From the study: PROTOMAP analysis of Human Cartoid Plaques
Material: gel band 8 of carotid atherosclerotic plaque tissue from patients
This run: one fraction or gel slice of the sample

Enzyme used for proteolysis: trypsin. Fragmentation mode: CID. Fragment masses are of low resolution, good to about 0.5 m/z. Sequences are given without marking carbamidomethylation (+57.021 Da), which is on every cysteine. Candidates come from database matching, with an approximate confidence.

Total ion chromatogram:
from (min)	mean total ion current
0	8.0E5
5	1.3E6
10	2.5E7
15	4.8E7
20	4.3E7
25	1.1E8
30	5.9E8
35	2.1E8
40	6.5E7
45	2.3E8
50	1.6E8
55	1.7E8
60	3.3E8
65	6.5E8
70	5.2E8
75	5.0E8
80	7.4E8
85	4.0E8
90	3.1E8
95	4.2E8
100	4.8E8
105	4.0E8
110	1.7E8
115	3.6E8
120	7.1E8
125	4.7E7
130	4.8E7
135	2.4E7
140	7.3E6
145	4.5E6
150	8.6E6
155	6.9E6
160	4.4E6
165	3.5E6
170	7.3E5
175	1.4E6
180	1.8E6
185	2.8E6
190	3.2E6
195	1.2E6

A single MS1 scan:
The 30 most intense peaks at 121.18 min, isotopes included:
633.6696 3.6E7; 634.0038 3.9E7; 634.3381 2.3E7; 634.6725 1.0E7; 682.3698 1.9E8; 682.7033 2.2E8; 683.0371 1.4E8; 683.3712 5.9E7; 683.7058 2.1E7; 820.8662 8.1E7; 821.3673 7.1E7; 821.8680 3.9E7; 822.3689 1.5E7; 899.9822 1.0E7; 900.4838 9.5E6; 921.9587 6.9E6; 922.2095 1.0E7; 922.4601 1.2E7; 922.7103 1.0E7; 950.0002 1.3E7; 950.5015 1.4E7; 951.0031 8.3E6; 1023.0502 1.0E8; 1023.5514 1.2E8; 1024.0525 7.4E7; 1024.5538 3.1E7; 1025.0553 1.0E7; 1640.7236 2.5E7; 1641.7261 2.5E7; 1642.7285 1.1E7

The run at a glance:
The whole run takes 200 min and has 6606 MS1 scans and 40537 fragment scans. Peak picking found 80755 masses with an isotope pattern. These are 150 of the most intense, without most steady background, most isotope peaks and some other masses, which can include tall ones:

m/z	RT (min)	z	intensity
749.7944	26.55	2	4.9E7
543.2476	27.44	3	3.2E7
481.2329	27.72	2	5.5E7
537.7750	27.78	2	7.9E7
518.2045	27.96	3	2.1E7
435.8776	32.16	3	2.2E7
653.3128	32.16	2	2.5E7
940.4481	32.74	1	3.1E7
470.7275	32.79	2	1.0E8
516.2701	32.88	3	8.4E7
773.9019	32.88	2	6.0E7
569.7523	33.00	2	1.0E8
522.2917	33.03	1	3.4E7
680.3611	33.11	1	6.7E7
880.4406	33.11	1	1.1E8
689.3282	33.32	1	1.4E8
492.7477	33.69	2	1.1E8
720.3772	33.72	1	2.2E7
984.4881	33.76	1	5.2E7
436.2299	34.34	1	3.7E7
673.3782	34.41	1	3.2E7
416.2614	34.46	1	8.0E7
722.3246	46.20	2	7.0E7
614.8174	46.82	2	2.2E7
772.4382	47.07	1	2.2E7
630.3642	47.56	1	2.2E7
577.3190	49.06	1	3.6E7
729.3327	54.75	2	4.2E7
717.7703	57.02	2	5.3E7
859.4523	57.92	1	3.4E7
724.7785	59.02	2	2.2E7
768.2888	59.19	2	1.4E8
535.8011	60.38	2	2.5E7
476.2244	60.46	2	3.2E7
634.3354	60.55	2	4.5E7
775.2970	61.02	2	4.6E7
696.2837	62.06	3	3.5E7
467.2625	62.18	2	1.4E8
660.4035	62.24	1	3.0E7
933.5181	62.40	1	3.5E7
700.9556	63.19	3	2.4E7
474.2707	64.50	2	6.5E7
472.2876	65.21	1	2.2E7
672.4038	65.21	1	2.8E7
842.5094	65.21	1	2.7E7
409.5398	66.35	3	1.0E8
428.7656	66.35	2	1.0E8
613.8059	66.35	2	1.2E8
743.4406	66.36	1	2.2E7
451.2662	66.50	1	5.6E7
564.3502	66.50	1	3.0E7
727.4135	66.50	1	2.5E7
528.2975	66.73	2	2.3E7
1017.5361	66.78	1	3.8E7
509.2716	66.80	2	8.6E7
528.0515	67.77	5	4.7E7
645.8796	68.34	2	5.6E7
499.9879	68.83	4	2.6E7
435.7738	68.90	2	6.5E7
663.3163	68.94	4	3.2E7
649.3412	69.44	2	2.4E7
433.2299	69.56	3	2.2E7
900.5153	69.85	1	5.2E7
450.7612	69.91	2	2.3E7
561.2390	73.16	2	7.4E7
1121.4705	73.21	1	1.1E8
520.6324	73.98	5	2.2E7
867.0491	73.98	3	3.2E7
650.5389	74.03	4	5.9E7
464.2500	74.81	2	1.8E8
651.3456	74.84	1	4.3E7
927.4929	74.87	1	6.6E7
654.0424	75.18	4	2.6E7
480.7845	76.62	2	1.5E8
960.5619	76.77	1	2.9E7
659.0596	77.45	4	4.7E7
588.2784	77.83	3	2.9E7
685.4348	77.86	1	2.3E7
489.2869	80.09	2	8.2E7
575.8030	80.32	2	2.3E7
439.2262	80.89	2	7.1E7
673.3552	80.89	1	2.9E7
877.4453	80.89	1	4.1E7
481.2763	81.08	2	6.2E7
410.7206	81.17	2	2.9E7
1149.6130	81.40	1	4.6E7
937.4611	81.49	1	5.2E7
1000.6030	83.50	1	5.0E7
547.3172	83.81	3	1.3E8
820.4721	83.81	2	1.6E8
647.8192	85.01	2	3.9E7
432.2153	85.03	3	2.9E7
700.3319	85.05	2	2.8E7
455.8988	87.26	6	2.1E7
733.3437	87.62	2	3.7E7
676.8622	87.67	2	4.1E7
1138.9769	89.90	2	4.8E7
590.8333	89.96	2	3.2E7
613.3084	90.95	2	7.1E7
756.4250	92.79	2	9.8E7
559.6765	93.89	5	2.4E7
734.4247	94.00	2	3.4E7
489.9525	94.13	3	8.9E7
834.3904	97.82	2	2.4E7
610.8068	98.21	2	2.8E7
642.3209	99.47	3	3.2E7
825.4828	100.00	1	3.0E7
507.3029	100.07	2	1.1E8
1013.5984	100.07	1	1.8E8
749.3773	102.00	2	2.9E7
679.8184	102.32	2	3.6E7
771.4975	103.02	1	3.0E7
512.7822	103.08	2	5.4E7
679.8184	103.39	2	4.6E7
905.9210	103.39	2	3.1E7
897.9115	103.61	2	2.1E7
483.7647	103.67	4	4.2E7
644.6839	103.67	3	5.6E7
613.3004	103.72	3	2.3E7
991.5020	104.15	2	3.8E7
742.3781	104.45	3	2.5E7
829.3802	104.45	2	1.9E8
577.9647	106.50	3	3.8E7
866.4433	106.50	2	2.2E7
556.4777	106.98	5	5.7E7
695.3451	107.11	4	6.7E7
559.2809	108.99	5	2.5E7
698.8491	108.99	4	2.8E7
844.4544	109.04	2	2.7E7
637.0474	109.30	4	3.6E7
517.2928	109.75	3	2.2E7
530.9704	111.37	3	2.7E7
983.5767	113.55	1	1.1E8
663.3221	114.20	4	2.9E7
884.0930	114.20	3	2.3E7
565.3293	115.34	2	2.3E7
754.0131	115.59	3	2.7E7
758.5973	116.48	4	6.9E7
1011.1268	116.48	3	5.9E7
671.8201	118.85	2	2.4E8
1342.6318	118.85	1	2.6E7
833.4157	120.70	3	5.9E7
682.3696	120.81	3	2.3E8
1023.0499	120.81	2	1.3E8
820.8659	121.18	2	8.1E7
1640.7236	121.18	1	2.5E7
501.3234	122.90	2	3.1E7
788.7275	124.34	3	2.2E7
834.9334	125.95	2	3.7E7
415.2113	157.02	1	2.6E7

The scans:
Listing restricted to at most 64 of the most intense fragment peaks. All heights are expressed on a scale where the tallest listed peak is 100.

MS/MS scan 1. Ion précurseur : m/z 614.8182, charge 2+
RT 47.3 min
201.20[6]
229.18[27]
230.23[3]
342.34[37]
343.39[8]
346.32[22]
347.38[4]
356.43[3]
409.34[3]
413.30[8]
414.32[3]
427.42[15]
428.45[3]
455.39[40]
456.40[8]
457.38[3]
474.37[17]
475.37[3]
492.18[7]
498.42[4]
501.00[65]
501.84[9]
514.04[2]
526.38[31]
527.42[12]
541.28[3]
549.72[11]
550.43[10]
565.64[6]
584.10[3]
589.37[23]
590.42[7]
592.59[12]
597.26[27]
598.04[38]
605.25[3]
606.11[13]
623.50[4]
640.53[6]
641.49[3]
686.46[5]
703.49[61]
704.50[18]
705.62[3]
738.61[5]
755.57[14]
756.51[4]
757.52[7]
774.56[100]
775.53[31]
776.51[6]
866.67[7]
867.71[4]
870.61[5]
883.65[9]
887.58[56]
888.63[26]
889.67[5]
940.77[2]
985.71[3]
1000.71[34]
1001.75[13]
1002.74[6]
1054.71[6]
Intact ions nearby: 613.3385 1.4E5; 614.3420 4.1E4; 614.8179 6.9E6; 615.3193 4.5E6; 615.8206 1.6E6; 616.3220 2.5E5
Peptide: VEIIANDQGNR [80%]; alternatively VEILANDQGNR [20%]
From: Endoplasmic reticulum chaperone BiP (HSPA5, P11021) (or a close relative)
Peak labels for the first candidate: 201.20 a2, 229.18 b2, 342.34 b3, 346.32 y3, 427.42 a4, 455.39 b4, 474.37 y4, 475.37 y4 isotope, 498.42 a5, 501.00 y9++, 526.38 b5, 527.42 b5 isotope, 589.37 y5, 590.42 y5 isotope, 606.11 parent-H2O++, 623.50 b6-NH3, 640.53 b6, 641.49 b6 isotope, 686.46 y6-NH3, 703.49 y6, 704.50 y6 isotope, 738.61 b7-NH3, 755.57 b7, 757.52 y7-NH3, 774.56 y7, 775.53 y7 isotope, 866.67 b8-NH3, 867.71 b8-NH3 isotope, 870.61 y8-NH3, 883.65 b8, 887.58 y8, 888.63 y8 isotope, 1000.71 y9, 1001.75 y9 isotope, 1054.71 b10

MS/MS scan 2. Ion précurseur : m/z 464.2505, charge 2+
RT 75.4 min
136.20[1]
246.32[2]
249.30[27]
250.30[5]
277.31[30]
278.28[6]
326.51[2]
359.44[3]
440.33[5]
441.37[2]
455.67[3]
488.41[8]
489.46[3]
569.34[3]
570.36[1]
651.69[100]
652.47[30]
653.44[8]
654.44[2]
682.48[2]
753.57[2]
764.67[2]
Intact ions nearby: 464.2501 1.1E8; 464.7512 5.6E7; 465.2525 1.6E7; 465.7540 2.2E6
Peptide: YLYEIAR [99%]
From: Albumin (ALB, P02768)
Peak labels: 246.32 y2, 249.30 a2, 277.31 b2, 326.51 y5++, 359.44 y3, 440.33 b3, 441.37 b3 isotope, 488.41 y4, 489.46 y4 isotope, 569.34 b4, 570.36 b4 isotope, 651.69 y5, 682.48 b5, 753.57 b6

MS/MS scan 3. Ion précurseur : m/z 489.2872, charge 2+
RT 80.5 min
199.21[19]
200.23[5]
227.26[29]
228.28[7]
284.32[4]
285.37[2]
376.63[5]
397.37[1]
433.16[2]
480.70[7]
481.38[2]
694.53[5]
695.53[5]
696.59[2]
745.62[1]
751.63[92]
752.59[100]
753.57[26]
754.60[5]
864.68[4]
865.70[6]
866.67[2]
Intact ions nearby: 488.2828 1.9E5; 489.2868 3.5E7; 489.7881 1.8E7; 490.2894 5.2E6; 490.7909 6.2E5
Peptide: ILGPLSYSK [99%]
From: Lumican (LUM, P51884)
Peak labels: 199.21 a2, 227.26 b2, 284.32 b3, 376.63 y7++, 397.37 y3, 433.16 y8++, 694.53 y6, 751.63 y7, 864.68 y8

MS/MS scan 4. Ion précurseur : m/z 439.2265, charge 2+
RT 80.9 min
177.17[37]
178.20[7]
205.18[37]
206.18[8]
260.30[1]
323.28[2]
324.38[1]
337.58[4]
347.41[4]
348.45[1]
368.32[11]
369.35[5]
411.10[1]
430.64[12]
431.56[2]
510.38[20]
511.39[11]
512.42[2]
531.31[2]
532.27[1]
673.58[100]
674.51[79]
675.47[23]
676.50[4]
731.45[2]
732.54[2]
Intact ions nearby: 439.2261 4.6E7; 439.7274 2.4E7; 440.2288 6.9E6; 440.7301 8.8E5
Peptide: GFYYSLK [99%]
From: Microfibril-associated glycoprotein 4 (MFAP4, P55083)
Peak labels: 177.17 a2, 205.18 b2, 260.30 y2, 337.58 y5++, 347.41 y3, 368.32 b3, 430.64 parent-H2O++, 510.38 y4, 531.31 b4, 673.58 y5, 731.45 b6

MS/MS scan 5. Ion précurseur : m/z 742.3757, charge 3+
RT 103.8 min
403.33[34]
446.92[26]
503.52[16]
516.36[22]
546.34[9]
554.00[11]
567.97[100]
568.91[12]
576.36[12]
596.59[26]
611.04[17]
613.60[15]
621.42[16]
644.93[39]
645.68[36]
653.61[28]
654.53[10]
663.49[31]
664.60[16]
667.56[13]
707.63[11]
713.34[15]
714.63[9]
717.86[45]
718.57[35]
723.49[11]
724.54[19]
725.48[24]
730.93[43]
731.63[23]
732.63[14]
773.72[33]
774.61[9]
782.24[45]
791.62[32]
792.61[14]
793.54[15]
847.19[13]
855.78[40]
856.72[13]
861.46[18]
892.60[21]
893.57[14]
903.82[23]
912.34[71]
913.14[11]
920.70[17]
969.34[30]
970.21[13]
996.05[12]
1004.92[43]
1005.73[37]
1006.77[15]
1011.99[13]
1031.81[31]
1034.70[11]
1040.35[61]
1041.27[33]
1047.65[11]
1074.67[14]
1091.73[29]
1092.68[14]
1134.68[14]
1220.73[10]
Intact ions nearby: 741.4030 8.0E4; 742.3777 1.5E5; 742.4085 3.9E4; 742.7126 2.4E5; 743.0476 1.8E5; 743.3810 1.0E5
Peptide: LGEHNIEVLEGNEQFINAAK [99%]
From: Serine protease 1 (PRSS1, P07477) (or a close relative)
Peak labels: 403.33 y4, 446.92 b8++, 503.52 b9++, 516.36 y5, 546.34 y10++, 567.97 b10++, 596.59 b11++, 611.04 y11++, 653.61 b12++, 663.49 y6, 664.60 y6 isotope, 667.56 y12++, 717.86 b13++, 782.24 b14++, 791.62 y7, 792.61 y7 isotope, 793.54 b7, 855.78 b15++, 892.60 b8, 893.57 b8 isotope, 912.34 b16++, 920.70 y8, 969.34 b17++, 1004.92 b18++, 1034.70 y9, 1040.35 b19++, 1074.67 y10-NH3, 1091.73 y10, 1092.68 y10 isotope, 1134.68 b10, 1220.73 y11

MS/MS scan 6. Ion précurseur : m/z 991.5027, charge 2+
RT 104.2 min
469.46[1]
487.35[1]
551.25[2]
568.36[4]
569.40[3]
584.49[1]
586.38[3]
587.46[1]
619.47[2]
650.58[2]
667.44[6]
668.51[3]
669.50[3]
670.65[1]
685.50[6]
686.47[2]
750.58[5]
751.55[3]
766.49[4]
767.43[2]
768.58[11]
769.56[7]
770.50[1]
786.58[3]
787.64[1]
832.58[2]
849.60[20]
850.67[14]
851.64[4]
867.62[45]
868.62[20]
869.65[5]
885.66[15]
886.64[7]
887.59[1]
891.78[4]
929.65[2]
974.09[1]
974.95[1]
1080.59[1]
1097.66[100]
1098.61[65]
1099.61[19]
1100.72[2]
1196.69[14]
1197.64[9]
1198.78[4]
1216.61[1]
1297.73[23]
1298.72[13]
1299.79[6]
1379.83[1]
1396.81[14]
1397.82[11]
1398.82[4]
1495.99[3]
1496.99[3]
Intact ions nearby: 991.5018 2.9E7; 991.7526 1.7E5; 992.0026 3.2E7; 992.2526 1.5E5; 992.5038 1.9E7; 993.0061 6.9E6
Peptide: TVTNAVVTVPAYFNDSQR [99%]
From: Heat shock cognate 71 kDa protein (HSPA8, P11142)
Peak labels: 568.36 b6-H2O, 586.38 b6, 587.46 b6 isotope, 619.47 y5, 667.44 b7-H2O, 685.50 b7, 686.47 b7 isotope, 766.49 y6, 767.43 y6 isotope, 768.58 b8-H2O, 786.58 b8, 787.64 b8 isotope, 867.62 b9-H2O, 885.66 b9, 886.64 b9 isotope, 891.78 y16++, 929.65 y7, 1097.66 y9, 1098.61 y9 isotope, 1196.69 y10, 1197.64 y10 isotope, 1297.73 y11, 1298.72 y11 isotope, 1396.81 y12, 1397.82 y12 isotope, 1495.99 y13, 1496.99 y13 isotope

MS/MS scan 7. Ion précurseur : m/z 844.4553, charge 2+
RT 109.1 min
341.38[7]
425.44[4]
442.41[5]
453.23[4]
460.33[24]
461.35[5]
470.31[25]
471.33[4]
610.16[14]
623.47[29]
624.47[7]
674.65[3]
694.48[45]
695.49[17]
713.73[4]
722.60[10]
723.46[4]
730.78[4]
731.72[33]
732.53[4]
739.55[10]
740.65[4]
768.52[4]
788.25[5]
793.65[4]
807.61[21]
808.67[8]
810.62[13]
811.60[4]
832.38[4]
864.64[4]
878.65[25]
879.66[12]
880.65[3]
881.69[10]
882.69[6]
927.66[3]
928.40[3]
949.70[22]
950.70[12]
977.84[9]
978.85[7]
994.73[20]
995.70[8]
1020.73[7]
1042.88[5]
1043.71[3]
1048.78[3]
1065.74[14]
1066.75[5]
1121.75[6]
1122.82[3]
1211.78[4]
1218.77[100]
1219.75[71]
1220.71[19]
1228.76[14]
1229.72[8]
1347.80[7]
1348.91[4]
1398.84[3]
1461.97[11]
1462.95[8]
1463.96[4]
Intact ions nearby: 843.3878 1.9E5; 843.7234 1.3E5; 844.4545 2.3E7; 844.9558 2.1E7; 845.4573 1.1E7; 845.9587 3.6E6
Peptide: IINEPTAAAIAYGLDR [99%]
From: Heat shock 70 kDa protein 1A (HSPA1A, P0DMV8) (or a close relative)
Peak labels: 341.38 b3, 460.33 y4, 461.35 y4 isotope, 470.31 b4, 471.33 b4 isotope, 610.16 y12++, 623.47 y5, 624.47 y5 isotope, 674.65 y13++, 694.48 y6, 695.49 y6 isotope, 722.60 b7-NH3 or y14-H2O++, 731.72 y14++, 739.55 b7, 740.65 b7 isotope, 788.25 y15++, 793.65 b8-NH3, 807.61 y7, 808.67 y7 isotope, 810.62 b8, 811.60 b8 isotope, 864.64 b9-NH3, 878.65 y8, 879.66 y8 isotope, 881.69 b9, 882.69 b9 isotope, 949.70 y9, 950.70 y9 isotope, 994.73 b10, 995.70 b10 isotope, 1020.73 y10, 1048.78 b11-NH3, 1065.74 b11, 1066.75 b11 isotope, 1121.75 y11, 1122.82 y11 isotope, 1211.78 b12-NH3, 1218.77 y12, 1219.75 y12 isotope, 1228.76 b12, 1229.72 b12 isotope, 1347.80 y13, 1348.91 y13 isotope, 1398.84 b14, 1461.97 y14, 1462.95 y14 isotope

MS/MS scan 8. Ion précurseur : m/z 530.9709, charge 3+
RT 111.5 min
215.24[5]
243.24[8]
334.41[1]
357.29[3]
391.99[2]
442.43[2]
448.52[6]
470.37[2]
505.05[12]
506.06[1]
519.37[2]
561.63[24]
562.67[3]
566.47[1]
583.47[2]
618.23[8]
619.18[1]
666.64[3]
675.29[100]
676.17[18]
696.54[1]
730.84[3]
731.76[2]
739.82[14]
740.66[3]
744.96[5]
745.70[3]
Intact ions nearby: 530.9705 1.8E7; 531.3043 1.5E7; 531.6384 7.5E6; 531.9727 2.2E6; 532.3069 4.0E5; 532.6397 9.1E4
Peptide: LENLLLLDLQHNR [99%]
From: Prolargin (PRELP, P51888)
Peak labels: 215.24 a2, 243.24 b2, 357.29 b3, 391.99 y6++, 448.52 y7++, 470.37 b4, 505.05 y8++, 561.63 y9++, 618.23 y10++, 675.29 y11++, 696.54 b6, 739.82 y12++

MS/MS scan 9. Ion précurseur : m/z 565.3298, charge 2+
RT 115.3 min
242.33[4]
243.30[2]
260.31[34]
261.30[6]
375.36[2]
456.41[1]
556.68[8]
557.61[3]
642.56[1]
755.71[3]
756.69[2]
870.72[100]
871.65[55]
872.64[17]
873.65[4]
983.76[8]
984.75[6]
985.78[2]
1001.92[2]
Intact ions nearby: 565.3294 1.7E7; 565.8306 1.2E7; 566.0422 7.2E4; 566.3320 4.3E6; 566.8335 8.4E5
Peptide: RLWWLDLK [99%]
From: Hemopexin (HPX, P02790)
Peak labels: 260.31 y2, 375.36 y3, 456.41 b3, 556.68 parent-H2O++, 642.56 b4, 755.71 b5, 756.69 b5 isotope, 870.72 b6, 871.65 b6 isotope, 983.76 b7, 984.75 b7 isotope

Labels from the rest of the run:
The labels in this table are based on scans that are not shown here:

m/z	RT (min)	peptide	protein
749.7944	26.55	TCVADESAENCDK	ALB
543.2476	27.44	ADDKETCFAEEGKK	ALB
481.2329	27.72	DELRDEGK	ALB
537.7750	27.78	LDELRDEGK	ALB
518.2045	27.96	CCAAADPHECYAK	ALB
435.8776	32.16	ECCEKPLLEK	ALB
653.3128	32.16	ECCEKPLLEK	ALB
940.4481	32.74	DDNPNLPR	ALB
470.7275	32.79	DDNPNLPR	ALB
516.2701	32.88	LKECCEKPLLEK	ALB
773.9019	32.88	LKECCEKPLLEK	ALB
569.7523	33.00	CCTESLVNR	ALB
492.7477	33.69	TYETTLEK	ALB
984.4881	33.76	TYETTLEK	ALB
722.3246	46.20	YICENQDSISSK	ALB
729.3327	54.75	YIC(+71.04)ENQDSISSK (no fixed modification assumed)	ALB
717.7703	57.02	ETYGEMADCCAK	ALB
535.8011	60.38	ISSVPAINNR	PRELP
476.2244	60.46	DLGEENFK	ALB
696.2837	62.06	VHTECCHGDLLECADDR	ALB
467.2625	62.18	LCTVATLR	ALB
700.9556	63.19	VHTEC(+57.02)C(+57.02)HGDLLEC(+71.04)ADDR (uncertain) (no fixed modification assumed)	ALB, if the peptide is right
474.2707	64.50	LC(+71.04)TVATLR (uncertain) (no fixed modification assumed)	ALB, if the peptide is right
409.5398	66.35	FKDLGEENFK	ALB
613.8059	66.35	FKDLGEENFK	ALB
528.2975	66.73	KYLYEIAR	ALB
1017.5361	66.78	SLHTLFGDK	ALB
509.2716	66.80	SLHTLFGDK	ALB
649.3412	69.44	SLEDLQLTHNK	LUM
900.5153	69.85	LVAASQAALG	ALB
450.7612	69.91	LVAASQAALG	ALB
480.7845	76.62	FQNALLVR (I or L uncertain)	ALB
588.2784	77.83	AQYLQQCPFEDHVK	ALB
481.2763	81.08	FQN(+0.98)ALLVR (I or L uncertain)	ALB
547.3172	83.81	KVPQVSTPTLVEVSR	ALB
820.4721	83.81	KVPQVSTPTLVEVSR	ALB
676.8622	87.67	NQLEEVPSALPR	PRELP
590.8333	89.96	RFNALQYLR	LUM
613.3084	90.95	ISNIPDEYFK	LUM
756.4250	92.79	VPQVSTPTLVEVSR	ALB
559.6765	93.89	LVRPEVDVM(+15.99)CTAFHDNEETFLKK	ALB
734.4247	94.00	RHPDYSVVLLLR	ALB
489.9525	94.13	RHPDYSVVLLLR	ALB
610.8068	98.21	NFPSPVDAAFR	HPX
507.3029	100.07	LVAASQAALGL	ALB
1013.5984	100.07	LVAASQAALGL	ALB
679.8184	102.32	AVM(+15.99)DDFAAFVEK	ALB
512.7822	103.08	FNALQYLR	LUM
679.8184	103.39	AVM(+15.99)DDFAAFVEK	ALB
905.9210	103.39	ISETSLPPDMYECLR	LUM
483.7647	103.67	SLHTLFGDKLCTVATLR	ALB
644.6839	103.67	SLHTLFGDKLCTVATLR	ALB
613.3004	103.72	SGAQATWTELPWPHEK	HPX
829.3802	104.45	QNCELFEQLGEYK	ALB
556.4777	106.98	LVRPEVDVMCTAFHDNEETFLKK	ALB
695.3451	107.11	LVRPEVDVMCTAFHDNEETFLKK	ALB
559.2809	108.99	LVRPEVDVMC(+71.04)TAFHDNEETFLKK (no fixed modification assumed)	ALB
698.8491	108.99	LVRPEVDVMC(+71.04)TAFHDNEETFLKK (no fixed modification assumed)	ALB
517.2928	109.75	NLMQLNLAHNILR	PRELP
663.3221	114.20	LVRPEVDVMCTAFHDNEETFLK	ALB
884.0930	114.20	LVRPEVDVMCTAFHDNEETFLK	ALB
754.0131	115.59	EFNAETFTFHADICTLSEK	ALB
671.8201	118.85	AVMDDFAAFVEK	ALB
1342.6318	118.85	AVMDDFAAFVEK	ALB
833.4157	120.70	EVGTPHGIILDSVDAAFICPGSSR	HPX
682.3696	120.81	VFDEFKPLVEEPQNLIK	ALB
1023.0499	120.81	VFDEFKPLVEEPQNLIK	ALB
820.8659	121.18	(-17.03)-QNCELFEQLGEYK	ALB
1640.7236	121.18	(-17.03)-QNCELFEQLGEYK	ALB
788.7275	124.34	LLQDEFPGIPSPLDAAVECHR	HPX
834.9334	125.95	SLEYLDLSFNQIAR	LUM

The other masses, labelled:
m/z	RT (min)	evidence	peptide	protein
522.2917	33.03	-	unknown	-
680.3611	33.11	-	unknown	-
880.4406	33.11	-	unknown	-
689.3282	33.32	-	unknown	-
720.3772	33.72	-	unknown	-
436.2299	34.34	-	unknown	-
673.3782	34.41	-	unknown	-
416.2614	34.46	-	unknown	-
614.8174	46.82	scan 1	VEIIANDQGNR (I or L uncertain)	HSPA5 (or a close relative)
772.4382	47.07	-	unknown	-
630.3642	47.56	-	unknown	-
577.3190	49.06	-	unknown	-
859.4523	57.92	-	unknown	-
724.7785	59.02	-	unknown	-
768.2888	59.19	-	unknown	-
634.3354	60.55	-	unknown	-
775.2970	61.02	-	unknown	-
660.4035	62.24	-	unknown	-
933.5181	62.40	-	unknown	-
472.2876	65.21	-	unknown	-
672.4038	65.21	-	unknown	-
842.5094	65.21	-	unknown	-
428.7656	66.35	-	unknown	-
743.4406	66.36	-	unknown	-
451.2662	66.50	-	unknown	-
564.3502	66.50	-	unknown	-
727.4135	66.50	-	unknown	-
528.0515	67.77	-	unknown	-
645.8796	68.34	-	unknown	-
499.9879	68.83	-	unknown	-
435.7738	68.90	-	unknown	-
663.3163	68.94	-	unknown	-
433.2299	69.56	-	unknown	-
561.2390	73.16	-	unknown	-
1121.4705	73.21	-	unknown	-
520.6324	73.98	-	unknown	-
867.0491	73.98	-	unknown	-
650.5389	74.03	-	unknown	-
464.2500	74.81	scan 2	YLYEIAR	ALB
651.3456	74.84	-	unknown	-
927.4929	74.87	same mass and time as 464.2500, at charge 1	YLYEIAR	ALB
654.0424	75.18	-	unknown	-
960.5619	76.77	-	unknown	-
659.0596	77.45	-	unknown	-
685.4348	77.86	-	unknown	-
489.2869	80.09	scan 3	ILGPLSYSK	LUM
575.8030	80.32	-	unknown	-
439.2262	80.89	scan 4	GFYYSLK	MFAP4
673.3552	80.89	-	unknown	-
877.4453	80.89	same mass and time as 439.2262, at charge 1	GFYYSLK	MFAP4
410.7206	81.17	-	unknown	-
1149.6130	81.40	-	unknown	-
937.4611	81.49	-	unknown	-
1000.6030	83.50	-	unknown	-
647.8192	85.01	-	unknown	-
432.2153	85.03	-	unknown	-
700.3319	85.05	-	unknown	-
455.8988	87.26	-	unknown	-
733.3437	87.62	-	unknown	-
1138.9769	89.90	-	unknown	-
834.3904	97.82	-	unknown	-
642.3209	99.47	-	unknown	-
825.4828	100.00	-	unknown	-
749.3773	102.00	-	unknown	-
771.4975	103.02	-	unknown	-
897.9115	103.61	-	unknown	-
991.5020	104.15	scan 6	TVTNAVVTVPAYFNDSQR	HSPA8
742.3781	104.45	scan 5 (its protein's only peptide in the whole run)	LGEHNIEVLEGNEQFINAAK	PRSS1 (or a close relative) (rests on one peptide)
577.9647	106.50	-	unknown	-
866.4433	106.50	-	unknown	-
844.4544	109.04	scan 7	IINEPTAAAIAYGLDR	HSPA1A (or a close relative)
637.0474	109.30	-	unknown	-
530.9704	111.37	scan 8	LENLLLLDLQHNR	PRELP
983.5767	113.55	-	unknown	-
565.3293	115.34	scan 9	RLWWLDLK	HPX
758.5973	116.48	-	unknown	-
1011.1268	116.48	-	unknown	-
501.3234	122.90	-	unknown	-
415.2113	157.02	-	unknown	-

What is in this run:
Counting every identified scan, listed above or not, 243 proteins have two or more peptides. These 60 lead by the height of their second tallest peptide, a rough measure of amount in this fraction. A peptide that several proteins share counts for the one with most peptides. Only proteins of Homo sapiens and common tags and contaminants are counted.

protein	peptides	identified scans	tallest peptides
Albumin (ALB, P02768)	199	4183	2.9E8 2.4E8 2.3E8
Lumican (LUM, P51884)	30	266	8.2E7 7.1E7 5.4E7
Trypsin (P00761, Sus scrofa), a common contaminant	10	102	9.2E7 4.7E7 1.0E7
Heat shock cognate 71 kDa protein (HSPA8, P11142)	33	229	4.9E7 3.8E7 2.5E7
Hemopexin (HPX, P02790)	29	204	5.9E7 2.8E7 2.8E7
Prolargin (PRELP, P51888)	36	228	4.1E7 2.7E7 2.5E7
Heat shock 70 kDa protein 1A (HSPA1A, P0DMV8)	42	160	7.9E7 2.7E7 1.4E7
Keratin, type II cytoskeletal 1 (KRT1, P04264), a common contaminant	41	143	3.6E7 1.6E7 8.3E6
Fibromodulin (FMOD, Q06828)	14	55	1.4E7 1.3E7 8.0E6
Endoplasmic reticulum chaperone BiP (HSPA5, P11021)	10	66	2.2E7 1.1E7 2.7E5
Complement component C9 (C9, P02748)	27	98	1.0E7 9.7E6 6.8E6
Biglycan (BGN, P21810)	15	44	8.8E6 7.7E6 4.4E6
Microfibril-associated glycoprotein 4 (MFAP4, P55083)	10	30	7.1E7 7.1E6 5.7E5
Versican core protein (VCAN, P13611)	13	44	8.6E6 6.8E6 5.9E6
Annexin A6 (ANXA6, P08133)	47	193	7.3E6 6.7E6 6.7E6
Alpha-1B-glycoprotein (A1BG, P04217)	16	60	8.2E6 6.1E6 4.6E6
Vitronectin (VTN, P04004)	12	42	6.3E6 5.8E6 4.0E6
Immunoglobulin heavy constant alpha 1 (IGHA1, P01876)	10	43	6.3E6 5.2E6 5.1E6
Heparin cofactor 2 (SERPIND1, P05546)	14	41	5.7E6 5.2E6 5.1E6
Keratin, type I cytoskeletal 10 (KRT10, P13645), a common contaminant	25	83	5.5E6 4.8E6 2.9E6
Clusterin (CLU, P10909)	16	39	6.8E6 4.8E6 4.2E6
Coagulation factor IX (F9, P00740)	13	56	5.4E6 4.5E6 2.9E6
Periostin (POSTN, Q15063)	24	87	4.0E6 3.9E6 2.4E6
Sorting nexin-2 (SNX2, O60749)	18	38	5.5E6 3.6E6 3.1E6
Alpha-1-antichymotrypsin (SERPINA3, P01011)	13	40	3.6E6 3.5E6 3.1E6
Fibrinogen alpha chain (FGA, P02671)	22	79	4.4E6 3.2E6 3.0E6
Caldesmon (CALD1, Q05682)	20	44	4.0E6 3.2E6 2.8E6
Galectin-3-binding protein (LGALS3BP, Q08380)	10	38	5.1E6 3.2E6 3.0E6
EGF-containing fibulin-like extracellular matrix protein 1 (EFEMP1, Q12805)	16	45	5.5E6 3.1E6 2.4E6
Complement C3 (C3, P01024)	34	64	2.9E6 2.3E6 2.1E6
N-acetylmuramoyl-L-alanine amidase (PGLYRP2, Q96PD5)	12	28	2.5E6 2.2E6 1.4E6
Serotransferrin (TF, P02787)	26	66	2.5E6 1.9E6 1.7E6
Complement factor H-related protein 5 (CFHR5, Q9BXR6)	11	45	2.2E6 1.9E6 1.6E6
Actin, cytoplasmic 2 (ACTG1, P63261) (or a close relative)	8	12	2.7E6 1.7E6 8.8E5
Fibronectin (FN1, P02751)	32	66	1.9E6 1.6E6 1.3E6
Kininogen-1 (KNG1, P01042)	13	27	1.6E6 1.6E6 1.0E6
Immunoglobulin delta heavy chain (P0DOX3) (or a close relative)	6	11	1.7E6 1.6E6 1.4E6
Tenascin (TNC, P24821)	24	49	1.6E6 1.4E6 1.3E6
Alpha-actinin-4 (ACTN4, O43707)	25	48	1.9E6 1.4E6 1.2E6
Plastin-3 (PLS3, P13797)	25	45	3.7E6 1.4E6 1.3E6
Heat shock-related 70 kDa protein 2 (HSPA2, P54652)	12	33	1.9E6 1.4E6 1.2E6
Complement component C8 alpha chain (C8A, P07357)	10	30	2.3E6 1.4E6 1.4E6
Keratin, type I cytoskeletal 9 (KRT9, P35527), a common contaminant	13	29	2.0E6 1.3E6 1.2E6
Pleckstrin homology domain-containing family O member 2 (PLEKHO2, Q8TD55)	10	20	1.8E6 1.3E6 9.9E5
Myristoylated alanine-rich C-kinase substrate (MARCKS, P29966)	5	13	1.5E6 1.2E6 9.8E5
Keratin, type II cytoskeletal 2 epidermal (KRT2, P35908), a common contaminant	18	41	1.4E6 1.1E6 1.1E6
Far upstream element-binding protein 1 (FUBP1, Q96AE4)	8	13	2.5E6 1.1E6 8.6E5
Osteomodulin (OMD, Q99983)	4	5	1.1E6 1.1E6 9.9E4
Alpha-2-antiplasmin (SERPINF2, P08697)	9	37	3.6E6 1.0E6 1.0E6
Immunoglobulin gamma-1 heavy chain (P0DOX5) (or a close relative)	8	30	1.1E6 9.9E5 6.7E5
Filamin-A (FLNA, P21333)	40	66	1.3E6 9.8E5 9.0E5
Vinculin (VCL, P18206)	23	40	1.7E6 9.3E5 8.2E5
Gelsolin (GSN, P06396)	14	34	1.0E6 9.0E5 7.4E5
Polyadenylate-binding protein 1 (PABPC1, P11940)	8	10	8.6E5 8.2E5 5.0E5
Alpha-S1-casein (CSN1S1, P02662, Bos taurus), a common contaminant	3	6	1.2E6 8.1E5 1.0E5
Inter-alpha-trypsin inhibitor heavy chain H1 (ITIH1, P19827)	7	11	1.0E6 7.9E5 7.5E5
Apolipoprotein A-I (APOA1, P02647)	8	18	9.5E5 7.5E5 7.2E5
V-type proton ATPase catalytic subunit A (ATP6V1A, P38606)	13	23	1.1E6 7.1E5 6.3E5
Apolipoprotein B-100 (APOB, P04114)	37	61	1.1E6 6.9E5 5.3E5
Caveolae-associated protein 2 (CAVIN2, O95810)	6	13	8.1E5 6.9E5 6.1E5